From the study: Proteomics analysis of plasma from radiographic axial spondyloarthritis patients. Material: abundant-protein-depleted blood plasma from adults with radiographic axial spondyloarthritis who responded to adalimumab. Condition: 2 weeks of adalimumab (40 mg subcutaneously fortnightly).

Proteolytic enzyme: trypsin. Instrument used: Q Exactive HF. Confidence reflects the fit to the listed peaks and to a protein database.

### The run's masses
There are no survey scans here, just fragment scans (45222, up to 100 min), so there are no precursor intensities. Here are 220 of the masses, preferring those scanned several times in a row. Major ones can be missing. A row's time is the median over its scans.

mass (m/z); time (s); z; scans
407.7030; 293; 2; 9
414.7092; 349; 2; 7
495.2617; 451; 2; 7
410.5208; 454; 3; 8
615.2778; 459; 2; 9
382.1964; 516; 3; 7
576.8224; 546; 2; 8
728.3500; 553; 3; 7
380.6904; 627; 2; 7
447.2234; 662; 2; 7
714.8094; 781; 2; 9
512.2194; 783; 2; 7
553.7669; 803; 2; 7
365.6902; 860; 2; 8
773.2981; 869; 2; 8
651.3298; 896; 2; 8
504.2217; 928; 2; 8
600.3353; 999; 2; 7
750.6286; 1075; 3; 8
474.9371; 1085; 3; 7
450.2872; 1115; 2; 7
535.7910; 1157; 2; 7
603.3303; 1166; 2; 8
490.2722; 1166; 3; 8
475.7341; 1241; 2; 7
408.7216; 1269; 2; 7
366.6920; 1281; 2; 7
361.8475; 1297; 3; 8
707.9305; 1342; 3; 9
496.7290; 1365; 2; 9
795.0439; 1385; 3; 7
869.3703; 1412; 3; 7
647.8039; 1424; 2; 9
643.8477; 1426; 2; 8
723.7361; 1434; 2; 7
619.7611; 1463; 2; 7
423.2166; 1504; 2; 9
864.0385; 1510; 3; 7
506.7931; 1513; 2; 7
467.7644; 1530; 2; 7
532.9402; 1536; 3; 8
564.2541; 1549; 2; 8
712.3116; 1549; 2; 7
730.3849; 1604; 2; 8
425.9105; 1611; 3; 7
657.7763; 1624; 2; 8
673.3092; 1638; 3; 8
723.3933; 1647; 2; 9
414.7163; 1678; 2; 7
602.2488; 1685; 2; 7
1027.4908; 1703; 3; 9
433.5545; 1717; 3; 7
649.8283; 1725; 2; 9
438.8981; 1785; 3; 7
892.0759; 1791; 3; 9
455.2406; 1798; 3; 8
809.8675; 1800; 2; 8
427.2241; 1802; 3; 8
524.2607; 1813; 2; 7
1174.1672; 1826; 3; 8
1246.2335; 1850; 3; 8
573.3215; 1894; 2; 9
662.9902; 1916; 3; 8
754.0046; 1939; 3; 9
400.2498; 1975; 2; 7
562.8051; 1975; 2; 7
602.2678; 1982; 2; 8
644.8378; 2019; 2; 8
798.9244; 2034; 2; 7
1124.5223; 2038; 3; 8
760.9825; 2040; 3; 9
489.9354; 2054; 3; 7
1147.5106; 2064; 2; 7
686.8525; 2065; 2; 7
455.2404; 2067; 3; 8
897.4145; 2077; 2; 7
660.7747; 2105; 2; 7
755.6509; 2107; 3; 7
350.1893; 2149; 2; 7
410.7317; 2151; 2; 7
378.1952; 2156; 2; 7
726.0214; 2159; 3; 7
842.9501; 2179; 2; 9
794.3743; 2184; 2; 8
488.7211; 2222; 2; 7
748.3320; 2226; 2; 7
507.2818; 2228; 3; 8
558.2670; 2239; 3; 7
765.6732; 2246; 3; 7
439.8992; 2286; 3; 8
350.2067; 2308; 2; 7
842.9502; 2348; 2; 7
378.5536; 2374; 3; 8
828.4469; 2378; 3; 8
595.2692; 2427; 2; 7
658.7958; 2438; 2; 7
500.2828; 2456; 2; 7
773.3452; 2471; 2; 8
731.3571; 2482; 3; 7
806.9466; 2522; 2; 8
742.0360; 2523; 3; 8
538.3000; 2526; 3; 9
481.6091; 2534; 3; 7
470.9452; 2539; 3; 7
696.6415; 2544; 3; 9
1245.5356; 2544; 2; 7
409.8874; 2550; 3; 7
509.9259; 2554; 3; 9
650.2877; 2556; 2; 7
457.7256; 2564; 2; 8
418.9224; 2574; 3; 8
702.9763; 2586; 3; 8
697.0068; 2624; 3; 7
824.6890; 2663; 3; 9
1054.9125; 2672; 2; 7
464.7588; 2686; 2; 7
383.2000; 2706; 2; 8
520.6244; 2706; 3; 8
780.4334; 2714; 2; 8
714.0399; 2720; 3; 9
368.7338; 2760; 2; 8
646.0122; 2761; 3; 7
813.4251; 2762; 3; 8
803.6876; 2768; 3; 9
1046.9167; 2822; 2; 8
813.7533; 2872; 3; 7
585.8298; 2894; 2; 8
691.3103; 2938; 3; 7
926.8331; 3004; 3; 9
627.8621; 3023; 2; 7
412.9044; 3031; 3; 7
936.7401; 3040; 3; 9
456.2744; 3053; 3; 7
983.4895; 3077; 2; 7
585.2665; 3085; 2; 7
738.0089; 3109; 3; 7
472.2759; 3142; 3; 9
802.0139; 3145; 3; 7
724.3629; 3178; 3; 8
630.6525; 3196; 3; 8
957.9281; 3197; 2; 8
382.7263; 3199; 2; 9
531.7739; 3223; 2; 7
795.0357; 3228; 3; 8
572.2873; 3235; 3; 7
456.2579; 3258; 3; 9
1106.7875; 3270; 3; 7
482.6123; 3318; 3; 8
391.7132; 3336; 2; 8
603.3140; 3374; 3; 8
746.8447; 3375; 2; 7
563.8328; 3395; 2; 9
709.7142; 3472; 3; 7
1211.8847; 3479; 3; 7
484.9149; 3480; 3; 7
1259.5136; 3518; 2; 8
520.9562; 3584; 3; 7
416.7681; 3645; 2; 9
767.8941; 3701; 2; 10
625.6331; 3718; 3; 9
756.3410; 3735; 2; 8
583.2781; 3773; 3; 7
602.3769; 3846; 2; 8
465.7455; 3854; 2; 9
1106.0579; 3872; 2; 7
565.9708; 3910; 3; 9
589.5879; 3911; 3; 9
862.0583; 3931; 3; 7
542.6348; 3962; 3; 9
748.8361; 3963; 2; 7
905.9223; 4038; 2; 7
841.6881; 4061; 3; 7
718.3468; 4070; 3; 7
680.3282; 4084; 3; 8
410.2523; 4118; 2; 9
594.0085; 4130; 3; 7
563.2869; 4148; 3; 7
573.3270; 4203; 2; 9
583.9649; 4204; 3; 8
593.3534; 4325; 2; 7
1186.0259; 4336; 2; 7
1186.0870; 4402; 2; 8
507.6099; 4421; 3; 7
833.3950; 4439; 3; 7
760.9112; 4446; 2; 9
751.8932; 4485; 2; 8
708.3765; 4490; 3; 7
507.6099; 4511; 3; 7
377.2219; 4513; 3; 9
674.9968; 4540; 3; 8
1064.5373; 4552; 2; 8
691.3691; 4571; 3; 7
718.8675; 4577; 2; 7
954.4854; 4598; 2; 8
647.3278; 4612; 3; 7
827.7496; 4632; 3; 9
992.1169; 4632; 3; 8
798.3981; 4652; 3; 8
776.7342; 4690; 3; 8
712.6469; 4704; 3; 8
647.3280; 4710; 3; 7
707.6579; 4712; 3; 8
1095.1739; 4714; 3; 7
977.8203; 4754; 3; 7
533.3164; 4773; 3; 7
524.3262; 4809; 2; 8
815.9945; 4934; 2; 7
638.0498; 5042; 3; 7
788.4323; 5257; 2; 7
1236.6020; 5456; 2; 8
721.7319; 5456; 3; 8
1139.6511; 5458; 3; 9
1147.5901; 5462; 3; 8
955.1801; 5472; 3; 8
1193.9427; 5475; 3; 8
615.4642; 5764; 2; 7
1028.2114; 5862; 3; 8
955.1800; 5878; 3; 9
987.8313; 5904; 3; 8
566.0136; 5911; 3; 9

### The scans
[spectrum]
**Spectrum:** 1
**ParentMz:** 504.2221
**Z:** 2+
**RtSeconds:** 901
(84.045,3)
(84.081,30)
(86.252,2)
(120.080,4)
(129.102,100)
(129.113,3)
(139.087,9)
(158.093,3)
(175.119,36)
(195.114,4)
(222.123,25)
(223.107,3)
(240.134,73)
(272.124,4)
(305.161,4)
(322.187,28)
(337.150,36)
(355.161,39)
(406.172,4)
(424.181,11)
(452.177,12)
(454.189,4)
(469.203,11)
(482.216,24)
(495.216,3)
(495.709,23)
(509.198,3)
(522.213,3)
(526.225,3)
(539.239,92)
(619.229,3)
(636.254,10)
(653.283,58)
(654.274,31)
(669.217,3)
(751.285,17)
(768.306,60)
Potential peptides:
1. (-17.03)-QKDNGC(+57.02)FR (99%)
Protein: Alpha-2-macroglobulin (A2M, P01023) (or a close relative)
Fragment annotation: y1 (175.119), y2 (322.187), y3 (482.216), y4 (539.239), y5 (653.283), y6 (768.306), b2 (240.134), b3 (355.161), b4 (469.203), b5 (526.225), y1-NH3 (158.093), y2-NH3 (305.161), y4-NH3 (522.213), y5-NH3 (636.254), y6-NH3 (751.285), b2-H2O (222.123), b2-NH3 (223.107), b3-H2O (337.150), b4-NH3 (452.177), b5-NH3 (509.198), a1 (84.045), parent-H2O++ (495.216), parent-NH3++ (495.709), imm(K-NH3) (84.081), imm(F) (120.080), imm(R) (129.113)

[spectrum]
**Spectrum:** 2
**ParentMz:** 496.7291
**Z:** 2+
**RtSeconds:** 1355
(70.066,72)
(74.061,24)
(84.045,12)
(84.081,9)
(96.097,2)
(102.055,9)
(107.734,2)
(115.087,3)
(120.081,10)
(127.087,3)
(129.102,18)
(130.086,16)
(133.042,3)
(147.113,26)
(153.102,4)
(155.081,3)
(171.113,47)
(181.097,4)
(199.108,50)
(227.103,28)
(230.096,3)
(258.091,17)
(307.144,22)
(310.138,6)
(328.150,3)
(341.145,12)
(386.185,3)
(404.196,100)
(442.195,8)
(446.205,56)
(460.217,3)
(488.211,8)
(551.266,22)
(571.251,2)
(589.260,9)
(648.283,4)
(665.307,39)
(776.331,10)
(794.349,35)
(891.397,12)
Potential peptides:
1. TPENFPC(+57.02)K (99%)
Protein: Plasminogen (PLG, P00747)
Fragment annotation: y1 (147.113), y2 (307.144), y3 (404.196), y4 (551.266), y5 (665.307), y6 (794.349), y7 (891.397), y7++ (446.205), b2 (199.108), b3 (328.150), b4 (442.195), b5 (589.260), y1-H2O (129.102), y1-NH3 (130.086), y3-H2O (386.185), y5-NH3 (648.283), y6-H2O (776.331), b2-H2O (181.097), b3-H2O (310.138), b5-H2O (571.251), a1 (74.061), a2 (171.113), parent-NH3++ (488.211), PE internal (227.103), PC(+57.02)-CO internal (230.096), PC(+57.02) internal (258.091), PEN internal (341.145), imm(P) (70.066), imm(E-H2O) (84.045), imm(K-NH3) (84.081), imm(E) (102.055), imm(F) (120.081), imm(C(cam)) (133.042)

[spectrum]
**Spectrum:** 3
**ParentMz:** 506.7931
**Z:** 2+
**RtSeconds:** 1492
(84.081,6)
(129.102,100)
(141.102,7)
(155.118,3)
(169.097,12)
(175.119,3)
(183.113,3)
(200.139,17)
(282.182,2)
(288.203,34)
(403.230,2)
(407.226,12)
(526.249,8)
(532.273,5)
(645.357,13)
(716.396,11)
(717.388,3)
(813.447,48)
Potential peptides:
1. AKPALEDLR (99%)
Protein: Apolipoprotein A-I (APOA1, P02647)
Fragment annotation: y1 (175.119), y2 (288.203), y3 (403.230), y4 (532.273), y5 (645.357), y6 (716.396), y7 (813.447), y7++ (407.226), b2 (200.139), b2-NH3 (183.113), PA-CO internal (141.102), PA internal (169.097), PAL internal (282.182), PALED internal (526.249), imm(K-NH3) (84.081)

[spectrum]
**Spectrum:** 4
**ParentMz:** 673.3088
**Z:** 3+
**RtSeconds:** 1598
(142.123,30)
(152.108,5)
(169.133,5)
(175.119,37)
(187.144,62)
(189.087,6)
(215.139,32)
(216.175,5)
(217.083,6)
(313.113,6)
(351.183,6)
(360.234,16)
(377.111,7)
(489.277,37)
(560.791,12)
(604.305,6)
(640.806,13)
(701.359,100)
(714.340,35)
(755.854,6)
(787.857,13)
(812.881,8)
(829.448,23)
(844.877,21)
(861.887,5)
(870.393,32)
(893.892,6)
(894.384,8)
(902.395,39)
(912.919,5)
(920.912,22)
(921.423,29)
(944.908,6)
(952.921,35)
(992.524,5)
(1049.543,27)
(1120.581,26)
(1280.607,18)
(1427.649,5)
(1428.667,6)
Potential peptides:
1. ITDNM(+15.99)FC(+57.02)AGYKPDEGKR (99%)
Protein: Prothrombin (F2, P00734)
Fragment annotation: y1 (175.119), y3 (360.234), y4 (489.277), y5 (604.305), y6 (701.359), y6++ (351.183), y7 (829.448), y8 (992.524), y9 (1049.543), y10 (1120.581), y10++ (560.791), y11 (1280.607), y11++ (640.806), y12++ (714.340), y13++ (787.857), y14++ (844.877), y15++ (902.395), y16++ (952.921), b2 (215.139), y13-CH4SO++ (755.854), y14-CH4SO++ (812.881), y15-CH4SO++ (870.393), y16-CH4SO++ (920.912), a2 (187.144), TD-CO internal (189.087), TD internal (217.083), DNM(+15.99) internal (377.111)

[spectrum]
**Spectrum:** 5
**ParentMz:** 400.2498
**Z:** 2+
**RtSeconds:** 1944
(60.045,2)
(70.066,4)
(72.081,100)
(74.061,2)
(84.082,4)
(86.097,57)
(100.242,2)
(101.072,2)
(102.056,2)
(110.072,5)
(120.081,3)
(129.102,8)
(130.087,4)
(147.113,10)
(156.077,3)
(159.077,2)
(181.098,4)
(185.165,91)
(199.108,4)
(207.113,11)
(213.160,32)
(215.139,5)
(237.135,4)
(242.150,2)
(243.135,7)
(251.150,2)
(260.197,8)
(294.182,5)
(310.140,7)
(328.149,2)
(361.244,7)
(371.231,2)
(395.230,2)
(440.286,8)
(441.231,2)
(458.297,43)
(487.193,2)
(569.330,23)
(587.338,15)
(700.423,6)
Potential peptides:
1. VLEPTLK (99%)
Protein: Vitamin D-binding protein (GC, P02774)
Fragment annotation: y1 (147.113), y2 (260.197), y3 (361.244), y4 (458.297), y5 (587.338), y6 (700.423), b2 (213.160), y1-H2O (129.102), y1-NH3 (130.087), y4-H2O (440.286), y5-H2O (569.330), a2 (185.165), PT-H2O internal (181.098), PT internal (199.108), TL internal (215.139), LE internal (243.135), EPT-H2O internal (310.140), EPT internal (328.149), LEPT internal (441.231), imm(P) (70.066), imm(V) (72.081), imm(T) (74.061), imm(K-NH3) (84.082), imm(L/I) (86.097), imm(E) (102.056)

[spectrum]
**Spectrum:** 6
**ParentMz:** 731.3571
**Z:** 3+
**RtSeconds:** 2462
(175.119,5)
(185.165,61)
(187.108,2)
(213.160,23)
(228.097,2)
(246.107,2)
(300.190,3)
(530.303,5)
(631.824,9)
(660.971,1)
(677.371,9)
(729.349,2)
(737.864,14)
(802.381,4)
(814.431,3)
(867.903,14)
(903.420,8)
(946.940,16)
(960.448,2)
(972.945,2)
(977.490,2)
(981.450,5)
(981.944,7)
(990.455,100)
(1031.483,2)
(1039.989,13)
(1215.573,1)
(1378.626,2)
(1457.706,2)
Potential peptides:
1. IVSSAMEPDREYHFGQAVR (99%)
Protein: Complement factor H (CFH, P08603)
Fragment annotation: y1 (175.119), y5 (530.303), y6 (677.371), y7 (814.431), y8 (977.490), y10++ (631.824), y12++ (737.864), y13++ (802.381), y14++ (867.903), y15++ (903.420), y16++ (946.940), y17++ (990.455), y18++ (1039.989), b2 (213.160), b3 (300.190), b11 (1215.573), b12 (1378.626), y12-NH3 (1457.706), y12-NH3++ (729.349), y17-H2O++ (981.450), y17-NH3++ (981.944), y18-NH3++ (1031.483), a2 (185.165), VS internal (187.108), SSA-H2O internal (228.097), SSA internal (246.107)

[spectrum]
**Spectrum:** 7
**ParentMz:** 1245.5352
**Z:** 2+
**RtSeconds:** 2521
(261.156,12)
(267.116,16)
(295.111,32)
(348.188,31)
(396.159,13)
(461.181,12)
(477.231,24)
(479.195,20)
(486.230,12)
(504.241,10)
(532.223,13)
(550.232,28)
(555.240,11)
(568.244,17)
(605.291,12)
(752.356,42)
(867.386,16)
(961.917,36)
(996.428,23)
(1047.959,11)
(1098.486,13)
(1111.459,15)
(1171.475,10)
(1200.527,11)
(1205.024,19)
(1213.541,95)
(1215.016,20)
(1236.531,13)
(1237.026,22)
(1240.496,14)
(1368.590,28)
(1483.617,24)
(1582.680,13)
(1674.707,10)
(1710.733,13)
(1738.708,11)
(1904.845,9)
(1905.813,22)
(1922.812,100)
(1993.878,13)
Potential peptides:
1. M(+15.99)FTTAPDQVDKEDEDFQESNK (99%)
Protein: Ceruloplasmin (CP, P00450)
Fragment annotation: y2 (261.156), y3 (348.188), y4 (477.231), y5 (605.291), y6 (752.356), y7 (867.386), y8 (996.428), y9 (1111.459), y10 (1240.496), y11 (1368.590), y12 (1483.617), y13 (1582.680), y14 (1710.733), y16 (1922.812), y16++ (961.917), y17 (1993.878), y18++ (1047.959), y19++ (1098.486), b2 (295.111), b3 (396.159), b5 (568.244), b15 (1738.708), y16-NH3 (1905.813), b4-H2O (479.195), b5-H2O (550.232), b15-CH4SO (1674.707), a2 (267.116), parent-CH4SO++ (1213.541), parent-H2O++ (1236.531), parent-NH3++ (1237.026), PDQVD internal (555.240)

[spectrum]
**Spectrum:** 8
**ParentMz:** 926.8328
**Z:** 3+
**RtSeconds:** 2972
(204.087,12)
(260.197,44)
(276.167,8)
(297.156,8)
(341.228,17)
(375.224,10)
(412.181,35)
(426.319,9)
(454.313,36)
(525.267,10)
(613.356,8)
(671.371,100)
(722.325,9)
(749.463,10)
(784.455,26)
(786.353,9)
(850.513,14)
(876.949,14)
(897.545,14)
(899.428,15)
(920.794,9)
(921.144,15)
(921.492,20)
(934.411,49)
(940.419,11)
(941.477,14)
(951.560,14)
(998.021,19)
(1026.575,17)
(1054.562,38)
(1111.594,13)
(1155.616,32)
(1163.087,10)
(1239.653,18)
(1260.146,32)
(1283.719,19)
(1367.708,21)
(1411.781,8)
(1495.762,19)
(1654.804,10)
Potential peptides:
1. ALRLPPTTTC(+57.02)QQQKEELLPAQDIK (99%)
Protein: Complement factor B (CFB, P00751)
Fragment annotation: y2 (260.197), y3 (375.224), y6 (671.371), y7 (784.455), y8 (897.545), y9 (1026.575), y10 (1155.616), y11 (1283.719), y12 (1411.781), y20++ (1163.087), b3 (341.228), b4 (454.313), b7 (749.463), b8 (850.513), b9 (951.560), b10 (1111.594), b11 (1239.653), b12 (1367.708), b13 (1495.762), b15++ (876.949), b16++ (941.477), b17++ (998.021), b18++ (1054.562), b22++ (1260.146), a4 (426.319), parent-NH3+++ (921.144), PAQ internal (297.156), PAQD internal (412.181), PAQDI internal (525.267)

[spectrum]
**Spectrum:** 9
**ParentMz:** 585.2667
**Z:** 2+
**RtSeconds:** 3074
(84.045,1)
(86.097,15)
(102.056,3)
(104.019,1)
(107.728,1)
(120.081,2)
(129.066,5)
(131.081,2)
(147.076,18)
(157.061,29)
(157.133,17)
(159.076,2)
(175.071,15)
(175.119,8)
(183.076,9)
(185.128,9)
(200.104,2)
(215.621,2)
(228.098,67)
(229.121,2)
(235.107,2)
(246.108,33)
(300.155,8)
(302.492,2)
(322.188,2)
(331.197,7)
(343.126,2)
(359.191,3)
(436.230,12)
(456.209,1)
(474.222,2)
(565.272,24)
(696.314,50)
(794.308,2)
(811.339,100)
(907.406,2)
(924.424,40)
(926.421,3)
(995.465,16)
Potential peptides:
1. SSALDMENFR (99%)
Protein: Inter-alpha-trypsin inhibitor heavy chain H2 (ITIH2, P19823)
Fragment annotation: y1 (175.119), y2 (322.188), y3 (436.230), y4 (565.272), y5 (696.314), y6 (811.339), y7 (924.424), y8 (995.465), b2 (175.071), b3 (246.108), b4 (359.191), b5 (474.222), y6-NH3 (794.308), y7-NH3 (907.406), b2-H2O (157.061), b3-H2O (228.098), b5-H2O (456.209), a2 (147.076), a4 (331.197), SA-CO internal (131.081), AL-CO internal (157.133), SA internal (159.076), AL internal (185.128), ALD internal (300.155), imm(E-H2O) (84.045), imm(L/I) (86.097), imm(E) (102.056), imm(F) (120.081)

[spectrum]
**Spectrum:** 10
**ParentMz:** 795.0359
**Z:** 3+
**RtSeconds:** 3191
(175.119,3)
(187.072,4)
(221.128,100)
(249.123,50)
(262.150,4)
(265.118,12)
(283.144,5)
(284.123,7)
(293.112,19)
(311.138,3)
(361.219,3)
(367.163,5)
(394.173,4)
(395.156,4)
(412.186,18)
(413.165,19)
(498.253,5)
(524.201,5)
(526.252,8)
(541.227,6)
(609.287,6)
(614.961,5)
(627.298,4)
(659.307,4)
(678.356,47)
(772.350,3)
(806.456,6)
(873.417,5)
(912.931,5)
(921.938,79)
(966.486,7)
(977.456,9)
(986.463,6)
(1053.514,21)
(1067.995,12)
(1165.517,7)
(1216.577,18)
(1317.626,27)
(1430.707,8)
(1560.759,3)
Potential peptides:
1. TFYEPGEEITYSC(+57.02)KPGYVSR (99%)
Protein: Beta-2-glycoprotein 1 (APOH, P02749)
Fragment annotation: y1 (175.119), y2 (262.150), y3 (361.219), y6 (678.356), y7 (806.456), y8 (966.486), y9 (1053.514), y10 (1216.577), y11 (1317.626), y12 (1430.707), y15++ (873.417), y16++ (921.938), y17++ (986.463), y18++ (1067.995), b2 (249.123), b3 (412.186), b4 (541.227), y16-H2O++ (912.931), y17-H2O++ (977.456), b3-H2O (394.173), a2 (221.128), GE internal (187.072), TY internal (265.118), FY-CO internal (283.144), EPG internal (284.123), YE internal (293.112), FY internal (311.138), EPGE internal (413.165), PGEEI internal (526.252), PGEEIT internal (627.298)

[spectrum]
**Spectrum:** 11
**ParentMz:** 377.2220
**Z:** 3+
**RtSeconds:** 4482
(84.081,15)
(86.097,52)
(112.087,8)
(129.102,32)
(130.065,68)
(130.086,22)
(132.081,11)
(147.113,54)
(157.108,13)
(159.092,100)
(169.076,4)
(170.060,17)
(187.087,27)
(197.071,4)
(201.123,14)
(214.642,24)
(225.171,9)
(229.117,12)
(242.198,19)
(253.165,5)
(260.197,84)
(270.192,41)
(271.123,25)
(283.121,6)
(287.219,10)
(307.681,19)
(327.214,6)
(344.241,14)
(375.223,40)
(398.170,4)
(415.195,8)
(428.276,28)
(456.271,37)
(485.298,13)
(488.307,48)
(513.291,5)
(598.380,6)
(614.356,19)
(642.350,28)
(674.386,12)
Potential peptides:
1. RLWWLDLK (99%)
Protein: Hemopexin (HPX, P02790)
Fragment annotation: y1 (147.113), y2 (260.197), y3 (375.223), y4 (488.307), y5 (674.386), b2 (270.192), b3 (456.271), b4 (642.350), y1-H2O (129.102), y1-NH3 (130.086), b2-NH3 (253.165), a2 (242.198), a3 (428.276), a4 (614.356), LD-CO internal (201.123), LD internal (229.117), WLD internal (415.195), imm(K-NH3) (84.081), imm(L/I) (86.097), imm(R-NH3) (112.087), imm(W) (159.092)

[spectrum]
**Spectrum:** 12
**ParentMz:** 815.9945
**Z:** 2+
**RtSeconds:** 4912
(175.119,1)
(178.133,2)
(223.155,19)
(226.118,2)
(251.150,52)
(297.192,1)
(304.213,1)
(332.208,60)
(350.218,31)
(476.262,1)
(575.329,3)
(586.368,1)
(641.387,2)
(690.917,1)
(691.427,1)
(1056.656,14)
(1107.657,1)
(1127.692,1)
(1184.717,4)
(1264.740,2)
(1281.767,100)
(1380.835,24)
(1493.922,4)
Potential peptides:
1. HLVPGAPFLLQALVR (99%)
Protein: Complement C4-B (C4B, P0C0L5) (or a close relative)
Fragment annotation: y1 (175.119), y5 (586.368), y9 (1056.656), y10 (1127.692), y11 (1184.717), y12 (1281.767), y12++ (641.387), y13 (1380.835), y13++ (690.917), y14 (1493.922), b2 (251.150), b3 (350.218), b6 (575.329), y12-NH3 (1264.740), b3-H2O (332.208), a2 (223.155), PGA internal (226.118)

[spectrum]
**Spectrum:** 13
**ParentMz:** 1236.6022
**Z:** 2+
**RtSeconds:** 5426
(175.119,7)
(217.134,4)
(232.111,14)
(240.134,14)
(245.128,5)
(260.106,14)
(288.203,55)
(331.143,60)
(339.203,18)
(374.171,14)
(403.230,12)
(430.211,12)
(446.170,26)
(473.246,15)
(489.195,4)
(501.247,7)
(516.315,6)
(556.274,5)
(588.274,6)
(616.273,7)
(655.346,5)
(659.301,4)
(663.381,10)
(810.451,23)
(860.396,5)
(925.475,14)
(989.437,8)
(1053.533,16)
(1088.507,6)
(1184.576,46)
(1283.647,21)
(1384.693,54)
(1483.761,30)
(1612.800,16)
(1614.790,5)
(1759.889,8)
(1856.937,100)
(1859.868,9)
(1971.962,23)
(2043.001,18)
Potential peptides:
1. GIC(+57.02)VADPFEVTVMQDFFIDLR (99%)
Protein: Complement C3 (C3, P01024)
Fragment annotation: y1 (175.119), y2 (288.203), y3 (403.230), y4 (516.315), y5 (663.381), y6 (810.451), y7 (925.475), y8 (1053.533), y9 (1184.576), y10 (1283.647), y11 (1384.693), y12 (1483.761), y13 (1612.800), y14 (1759.889), y15 (1856.937), y16 (1971.962), y17 (2043.001), b3 (331.143), b4 (430.211), b5 (501.247), b6 (616.273), b8 (860.396), b9 (989.437), b10 (1088.507), PF-CO internal (217.134), C(+57.02)V-CO internal (232.111), PF internal (245.128), C(+57.02)V internal (260.106), PFE internal (374.171), C(+57.02)VAD internal (446.170), DPFE internal (489.195)

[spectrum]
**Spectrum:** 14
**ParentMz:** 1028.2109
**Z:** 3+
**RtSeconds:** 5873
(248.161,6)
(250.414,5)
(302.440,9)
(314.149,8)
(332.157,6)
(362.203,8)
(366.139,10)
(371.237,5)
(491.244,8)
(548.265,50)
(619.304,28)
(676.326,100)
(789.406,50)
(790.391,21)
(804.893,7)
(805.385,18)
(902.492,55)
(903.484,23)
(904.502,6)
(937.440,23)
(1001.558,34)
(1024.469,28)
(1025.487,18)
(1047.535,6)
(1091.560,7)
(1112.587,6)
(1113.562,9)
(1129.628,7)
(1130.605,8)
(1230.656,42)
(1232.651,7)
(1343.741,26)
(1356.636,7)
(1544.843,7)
Potential peptides:
1. KVETNM(+15.99)AFSPFSIASLLTQVLLGAGENTK (99%)
Protein: Plasma protease C1 inhibitor (SERPING1, P05155)
Fragment annotation: y2 (248.161), y3 (362.203), y4 (491.244), y5 (548.265), y6 (619.304), y7 (676.326), y8 (789.406), y9 (902.492), y10 (1001.558), y11 (1129.628), y12 (1230.656), y13 (1343.741), b7 (790.391), b8 (937.440), b9 (1024.469), b23++ (1232.651), y11-NH3 (1112.587), b15-H2O++ (804.893), b15-NH3++ (805.385), FSP-H2O internal (314.149), FSP internal (332.157)

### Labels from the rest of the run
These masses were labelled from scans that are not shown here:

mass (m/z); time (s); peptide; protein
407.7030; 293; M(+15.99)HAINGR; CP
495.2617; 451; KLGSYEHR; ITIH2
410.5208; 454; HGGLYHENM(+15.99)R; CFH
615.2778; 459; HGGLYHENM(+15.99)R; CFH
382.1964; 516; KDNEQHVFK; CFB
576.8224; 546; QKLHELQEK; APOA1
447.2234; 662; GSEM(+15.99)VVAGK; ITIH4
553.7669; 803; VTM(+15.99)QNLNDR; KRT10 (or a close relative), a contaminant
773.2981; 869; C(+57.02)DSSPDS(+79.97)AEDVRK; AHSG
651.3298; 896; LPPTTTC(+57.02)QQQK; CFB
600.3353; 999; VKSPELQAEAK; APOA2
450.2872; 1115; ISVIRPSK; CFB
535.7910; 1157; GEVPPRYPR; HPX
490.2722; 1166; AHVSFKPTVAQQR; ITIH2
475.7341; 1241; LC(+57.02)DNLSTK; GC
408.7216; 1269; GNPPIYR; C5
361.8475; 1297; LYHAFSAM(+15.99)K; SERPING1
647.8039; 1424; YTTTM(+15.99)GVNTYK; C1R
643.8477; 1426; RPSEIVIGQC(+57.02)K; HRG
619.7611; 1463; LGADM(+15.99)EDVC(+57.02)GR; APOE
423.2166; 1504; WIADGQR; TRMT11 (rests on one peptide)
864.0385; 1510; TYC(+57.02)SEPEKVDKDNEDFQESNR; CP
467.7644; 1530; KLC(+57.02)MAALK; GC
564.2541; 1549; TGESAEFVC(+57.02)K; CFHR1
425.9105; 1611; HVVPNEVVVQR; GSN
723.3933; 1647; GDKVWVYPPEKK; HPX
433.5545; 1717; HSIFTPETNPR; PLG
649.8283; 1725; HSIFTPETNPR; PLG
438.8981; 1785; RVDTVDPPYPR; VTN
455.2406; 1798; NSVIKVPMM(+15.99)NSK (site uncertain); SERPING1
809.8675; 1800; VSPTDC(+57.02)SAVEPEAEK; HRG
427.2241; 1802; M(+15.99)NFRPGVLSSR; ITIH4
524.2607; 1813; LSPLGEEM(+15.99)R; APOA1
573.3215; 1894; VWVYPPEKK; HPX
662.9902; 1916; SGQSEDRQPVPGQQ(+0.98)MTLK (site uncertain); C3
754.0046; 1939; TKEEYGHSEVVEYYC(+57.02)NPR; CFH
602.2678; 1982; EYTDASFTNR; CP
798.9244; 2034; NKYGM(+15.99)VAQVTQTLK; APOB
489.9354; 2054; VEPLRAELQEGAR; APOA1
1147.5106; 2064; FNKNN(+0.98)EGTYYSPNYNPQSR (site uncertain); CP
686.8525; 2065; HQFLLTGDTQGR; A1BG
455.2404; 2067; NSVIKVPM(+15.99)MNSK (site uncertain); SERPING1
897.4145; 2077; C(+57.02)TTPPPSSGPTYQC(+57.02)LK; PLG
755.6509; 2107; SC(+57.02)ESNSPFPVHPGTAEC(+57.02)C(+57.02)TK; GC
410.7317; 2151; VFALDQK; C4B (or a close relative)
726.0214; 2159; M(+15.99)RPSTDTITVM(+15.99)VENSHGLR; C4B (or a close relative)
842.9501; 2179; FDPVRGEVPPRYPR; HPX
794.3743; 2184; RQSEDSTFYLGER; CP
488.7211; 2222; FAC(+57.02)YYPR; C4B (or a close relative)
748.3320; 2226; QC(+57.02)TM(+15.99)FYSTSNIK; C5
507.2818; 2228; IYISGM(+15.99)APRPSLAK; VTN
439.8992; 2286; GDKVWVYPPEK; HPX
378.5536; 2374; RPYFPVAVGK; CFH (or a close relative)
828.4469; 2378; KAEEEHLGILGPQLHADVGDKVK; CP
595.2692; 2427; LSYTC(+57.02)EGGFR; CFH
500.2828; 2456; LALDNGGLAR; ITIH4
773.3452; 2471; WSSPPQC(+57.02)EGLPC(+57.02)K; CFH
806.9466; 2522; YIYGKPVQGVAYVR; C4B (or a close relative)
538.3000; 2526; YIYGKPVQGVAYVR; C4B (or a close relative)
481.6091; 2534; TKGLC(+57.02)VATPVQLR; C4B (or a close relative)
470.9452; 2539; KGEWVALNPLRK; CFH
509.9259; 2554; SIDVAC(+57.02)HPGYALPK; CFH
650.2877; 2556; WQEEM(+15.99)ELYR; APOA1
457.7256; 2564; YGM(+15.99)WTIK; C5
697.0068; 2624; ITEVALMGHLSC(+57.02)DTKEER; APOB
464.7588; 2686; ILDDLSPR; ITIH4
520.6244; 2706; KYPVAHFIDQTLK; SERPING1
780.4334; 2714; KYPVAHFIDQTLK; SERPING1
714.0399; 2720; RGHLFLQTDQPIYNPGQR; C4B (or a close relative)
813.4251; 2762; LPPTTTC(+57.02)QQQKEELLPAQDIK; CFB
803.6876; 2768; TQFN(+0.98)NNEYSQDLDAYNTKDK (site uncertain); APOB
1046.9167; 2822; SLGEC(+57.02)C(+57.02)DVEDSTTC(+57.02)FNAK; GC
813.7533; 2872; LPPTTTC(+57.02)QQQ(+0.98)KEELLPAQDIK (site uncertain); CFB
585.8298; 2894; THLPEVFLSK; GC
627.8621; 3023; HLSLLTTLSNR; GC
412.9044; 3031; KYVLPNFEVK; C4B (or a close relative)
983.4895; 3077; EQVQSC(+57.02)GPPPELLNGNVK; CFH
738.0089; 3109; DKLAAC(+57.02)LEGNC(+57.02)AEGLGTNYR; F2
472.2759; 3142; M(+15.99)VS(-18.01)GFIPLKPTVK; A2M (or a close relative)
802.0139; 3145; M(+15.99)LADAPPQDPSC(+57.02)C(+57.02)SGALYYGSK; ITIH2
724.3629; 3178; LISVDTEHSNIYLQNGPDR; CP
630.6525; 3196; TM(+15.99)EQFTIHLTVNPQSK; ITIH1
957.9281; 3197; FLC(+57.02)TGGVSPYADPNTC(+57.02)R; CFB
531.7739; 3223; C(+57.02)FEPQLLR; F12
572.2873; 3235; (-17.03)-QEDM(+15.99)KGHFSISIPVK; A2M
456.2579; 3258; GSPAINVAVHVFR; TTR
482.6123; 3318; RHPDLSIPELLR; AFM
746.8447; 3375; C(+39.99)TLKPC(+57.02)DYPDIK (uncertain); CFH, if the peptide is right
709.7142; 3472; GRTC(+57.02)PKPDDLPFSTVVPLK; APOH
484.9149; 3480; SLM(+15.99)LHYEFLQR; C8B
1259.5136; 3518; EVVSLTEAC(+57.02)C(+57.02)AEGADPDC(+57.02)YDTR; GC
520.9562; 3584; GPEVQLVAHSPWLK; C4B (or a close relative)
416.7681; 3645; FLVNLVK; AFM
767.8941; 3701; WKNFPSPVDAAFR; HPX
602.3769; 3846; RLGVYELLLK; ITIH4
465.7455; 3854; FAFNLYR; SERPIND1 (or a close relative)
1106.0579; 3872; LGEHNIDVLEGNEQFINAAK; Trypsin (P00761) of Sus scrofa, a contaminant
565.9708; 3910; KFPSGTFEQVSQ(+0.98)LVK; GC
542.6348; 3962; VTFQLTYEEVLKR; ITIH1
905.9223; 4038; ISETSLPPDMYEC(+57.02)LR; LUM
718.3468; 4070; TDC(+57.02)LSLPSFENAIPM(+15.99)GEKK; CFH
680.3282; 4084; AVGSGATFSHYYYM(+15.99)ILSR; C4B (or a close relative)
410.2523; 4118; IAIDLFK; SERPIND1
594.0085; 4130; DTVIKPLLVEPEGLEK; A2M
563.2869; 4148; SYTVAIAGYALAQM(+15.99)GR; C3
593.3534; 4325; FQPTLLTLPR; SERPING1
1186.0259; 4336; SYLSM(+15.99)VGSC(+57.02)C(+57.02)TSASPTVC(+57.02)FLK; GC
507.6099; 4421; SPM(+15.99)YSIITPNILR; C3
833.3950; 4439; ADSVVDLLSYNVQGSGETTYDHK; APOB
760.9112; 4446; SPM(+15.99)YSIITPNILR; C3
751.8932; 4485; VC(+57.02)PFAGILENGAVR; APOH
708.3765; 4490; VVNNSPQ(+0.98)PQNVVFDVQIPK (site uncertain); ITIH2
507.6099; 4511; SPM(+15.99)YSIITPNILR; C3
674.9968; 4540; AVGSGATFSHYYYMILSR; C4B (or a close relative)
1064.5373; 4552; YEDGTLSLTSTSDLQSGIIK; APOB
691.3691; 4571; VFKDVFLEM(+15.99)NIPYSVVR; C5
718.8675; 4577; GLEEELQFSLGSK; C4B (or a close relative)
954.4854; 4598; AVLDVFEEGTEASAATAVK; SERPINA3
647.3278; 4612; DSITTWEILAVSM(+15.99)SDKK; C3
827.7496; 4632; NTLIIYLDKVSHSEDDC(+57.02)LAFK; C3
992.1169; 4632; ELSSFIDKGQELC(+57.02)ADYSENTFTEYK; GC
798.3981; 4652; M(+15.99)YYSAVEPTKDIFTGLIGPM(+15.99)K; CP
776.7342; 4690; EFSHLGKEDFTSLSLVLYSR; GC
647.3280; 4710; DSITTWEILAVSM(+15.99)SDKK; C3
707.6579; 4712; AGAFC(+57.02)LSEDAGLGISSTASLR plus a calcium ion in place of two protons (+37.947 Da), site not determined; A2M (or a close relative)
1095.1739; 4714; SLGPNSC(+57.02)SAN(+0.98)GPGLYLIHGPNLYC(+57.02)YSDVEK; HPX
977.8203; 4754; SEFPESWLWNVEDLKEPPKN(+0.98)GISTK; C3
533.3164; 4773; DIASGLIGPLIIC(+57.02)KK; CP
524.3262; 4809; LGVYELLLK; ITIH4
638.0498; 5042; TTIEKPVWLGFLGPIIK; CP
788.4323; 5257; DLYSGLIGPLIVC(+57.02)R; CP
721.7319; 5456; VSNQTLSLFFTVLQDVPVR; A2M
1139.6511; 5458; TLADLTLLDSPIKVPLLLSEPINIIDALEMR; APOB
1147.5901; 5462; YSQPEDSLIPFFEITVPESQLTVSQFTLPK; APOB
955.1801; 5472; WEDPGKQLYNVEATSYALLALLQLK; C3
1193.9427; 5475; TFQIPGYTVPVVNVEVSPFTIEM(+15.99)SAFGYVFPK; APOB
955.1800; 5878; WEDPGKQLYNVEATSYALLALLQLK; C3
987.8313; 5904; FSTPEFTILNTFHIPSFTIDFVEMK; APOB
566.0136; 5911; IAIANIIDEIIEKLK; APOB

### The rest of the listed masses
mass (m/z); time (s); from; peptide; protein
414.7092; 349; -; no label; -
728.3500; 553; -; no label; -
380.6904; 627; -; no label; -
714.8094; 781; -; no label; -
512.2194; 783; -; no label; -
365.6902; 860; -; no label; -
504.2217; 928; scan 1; (-17.03)-QKDNGC(+57.02)FR; A2M (or a close relative)
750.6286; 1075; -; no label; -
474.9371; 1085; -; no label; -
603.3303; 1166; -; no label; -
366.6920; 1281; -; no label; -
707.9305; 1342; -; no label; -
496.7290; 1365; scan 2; TPENFPC(+57.02)K; PLG
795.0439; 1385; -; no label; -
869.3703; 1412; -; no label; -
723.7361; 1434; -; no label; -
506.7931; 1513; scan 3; AKPALEDLR; APOA1
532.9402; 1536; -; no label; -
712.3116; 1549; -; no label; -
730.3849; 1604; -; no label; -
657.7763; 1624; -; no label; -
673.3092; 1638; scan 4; ITDNM(+15.99)FC(+57.02)AGYKPDEGKR; F2
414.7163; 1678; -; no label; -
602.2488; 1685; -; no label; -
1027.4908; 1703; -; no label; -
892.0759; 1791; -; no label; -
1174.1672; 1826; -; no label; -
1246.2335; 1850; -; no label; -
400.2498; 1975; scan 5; VLEPTLK; GC
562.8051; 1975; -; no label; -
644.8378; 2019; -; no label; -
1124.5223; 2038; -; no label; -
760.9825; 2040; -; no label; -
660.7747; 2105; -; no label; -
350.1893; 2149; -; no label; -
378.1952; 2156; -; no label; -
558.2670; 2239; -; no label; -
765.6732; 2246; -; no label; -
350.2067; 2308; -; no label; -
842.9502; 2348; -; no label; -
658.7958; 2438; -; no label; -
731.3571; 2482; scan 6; IVSSAMEPDREYHFGQAVR; CFH
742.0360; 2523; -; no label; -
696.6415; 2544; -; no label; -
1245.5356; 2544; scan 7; M(+15.99)FTTAPDQVDKEDEDFQESNK; CP
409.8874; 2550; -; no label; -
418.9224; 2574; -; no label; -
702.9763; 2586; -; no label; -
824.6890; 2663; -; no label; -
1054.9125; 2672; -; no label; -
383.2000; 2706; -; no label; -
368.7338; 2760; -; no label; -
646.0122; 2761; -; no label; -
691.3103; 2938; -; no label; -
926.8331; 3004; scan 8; ALRLPPTTTC(+57.02)QQQKEELLPAQDIK; CFB
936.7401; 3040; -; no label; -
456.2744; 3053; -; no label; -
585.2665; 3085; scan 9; SSALDMENFR; ITIH2
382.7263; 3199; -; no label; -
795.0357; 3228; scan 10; TFYEPGEEITYSC(+57.02)KPGYVSR; APOH
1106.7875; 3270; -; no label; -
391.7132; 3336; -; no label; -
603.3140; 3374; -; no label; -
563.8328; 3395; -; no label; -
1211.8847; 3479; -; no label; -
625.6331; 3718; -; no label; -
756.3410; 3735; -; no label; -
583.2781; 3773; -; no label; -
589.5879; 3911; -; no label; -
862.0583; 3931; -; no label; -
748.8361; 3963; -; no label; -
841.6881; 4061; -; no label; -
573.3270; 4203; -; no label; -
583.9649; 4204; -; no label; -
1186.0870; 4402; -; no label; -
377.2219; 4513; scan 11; RLWWLDLK; HPX
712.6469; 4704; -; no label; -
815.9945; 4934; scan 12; HLVPGAPFLLQALVR; C4B (or a close relative)
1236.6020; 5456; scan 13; GIC(+57.02)VADPFEVTVMQDFFIDLR; C3
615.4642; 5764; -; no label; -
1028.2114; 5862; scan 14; KVETNM(+15.99)AFSPFSIASLLTQVLLGAGENTK; SERPING1

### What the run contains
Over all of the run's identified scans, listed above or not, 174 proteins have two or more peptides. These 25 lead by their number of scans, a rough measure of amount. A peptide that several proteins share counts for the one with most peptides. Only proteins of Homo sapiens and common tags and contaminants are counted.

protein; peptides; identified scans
Apolipoprotein B-100 (APOB, P04114); 342; 1292
Complement C3 (C3, P01024); 222; 1105
Alpha-2-macroglobulin (A2M, P01023); 207; 1099
Complement factor H (CFH, P08603); 100; 805
Complement C4-B (C4B, P0C0L5); 115; 743
Hemopexin (HPX, P02790); 59; 737
Ceruloplasmin (CP, P00450); 98; 672
Vitamin D-binding protein (GC, P02774); 54; 481
Inter-alpha-trypsin inhibitor heavy chain H2 (ITIH2, P19823); 47; 388
Plasminogen (PLG, P00747); 66; 345
Complement factor B (CFB, P00751); 61; 298
Complement C5 (C5, P01031); 83; 281
Inter-alpha-trypsin inhibitor heavy chain H4 (ITIH4, Q14624); 56; 272
Inter-alpha-trypsin inhibitor heavy chain H1 (ITIH1, P19827); 43; 269
Apolipoprotein A-I (APOA1, P02647); 42; 265
Plasma protease C1 inhibitor (SERPING1, P05155); 29; 222
Gelsolin (GSN, P06396); 44; 196
Beta-2-glycoprotein 1 (APOH, P02749); 27; 162
Prothrombin (F2, P00734); 32; 160
Alpha-1-antichymotrypsin (SERPINA3, P01011); 30; 160
Vitronectin (VTN, P04004); 22; 158
Histidine-rich glycoprotein (HRG, P04196); 33; 154
Afamin (AFM, P43652); 41; 140
Antithrombin-III (SERPINC1, P01008); 32; 138
Complement C1r subcomponent (C1R, P00736); 38; 115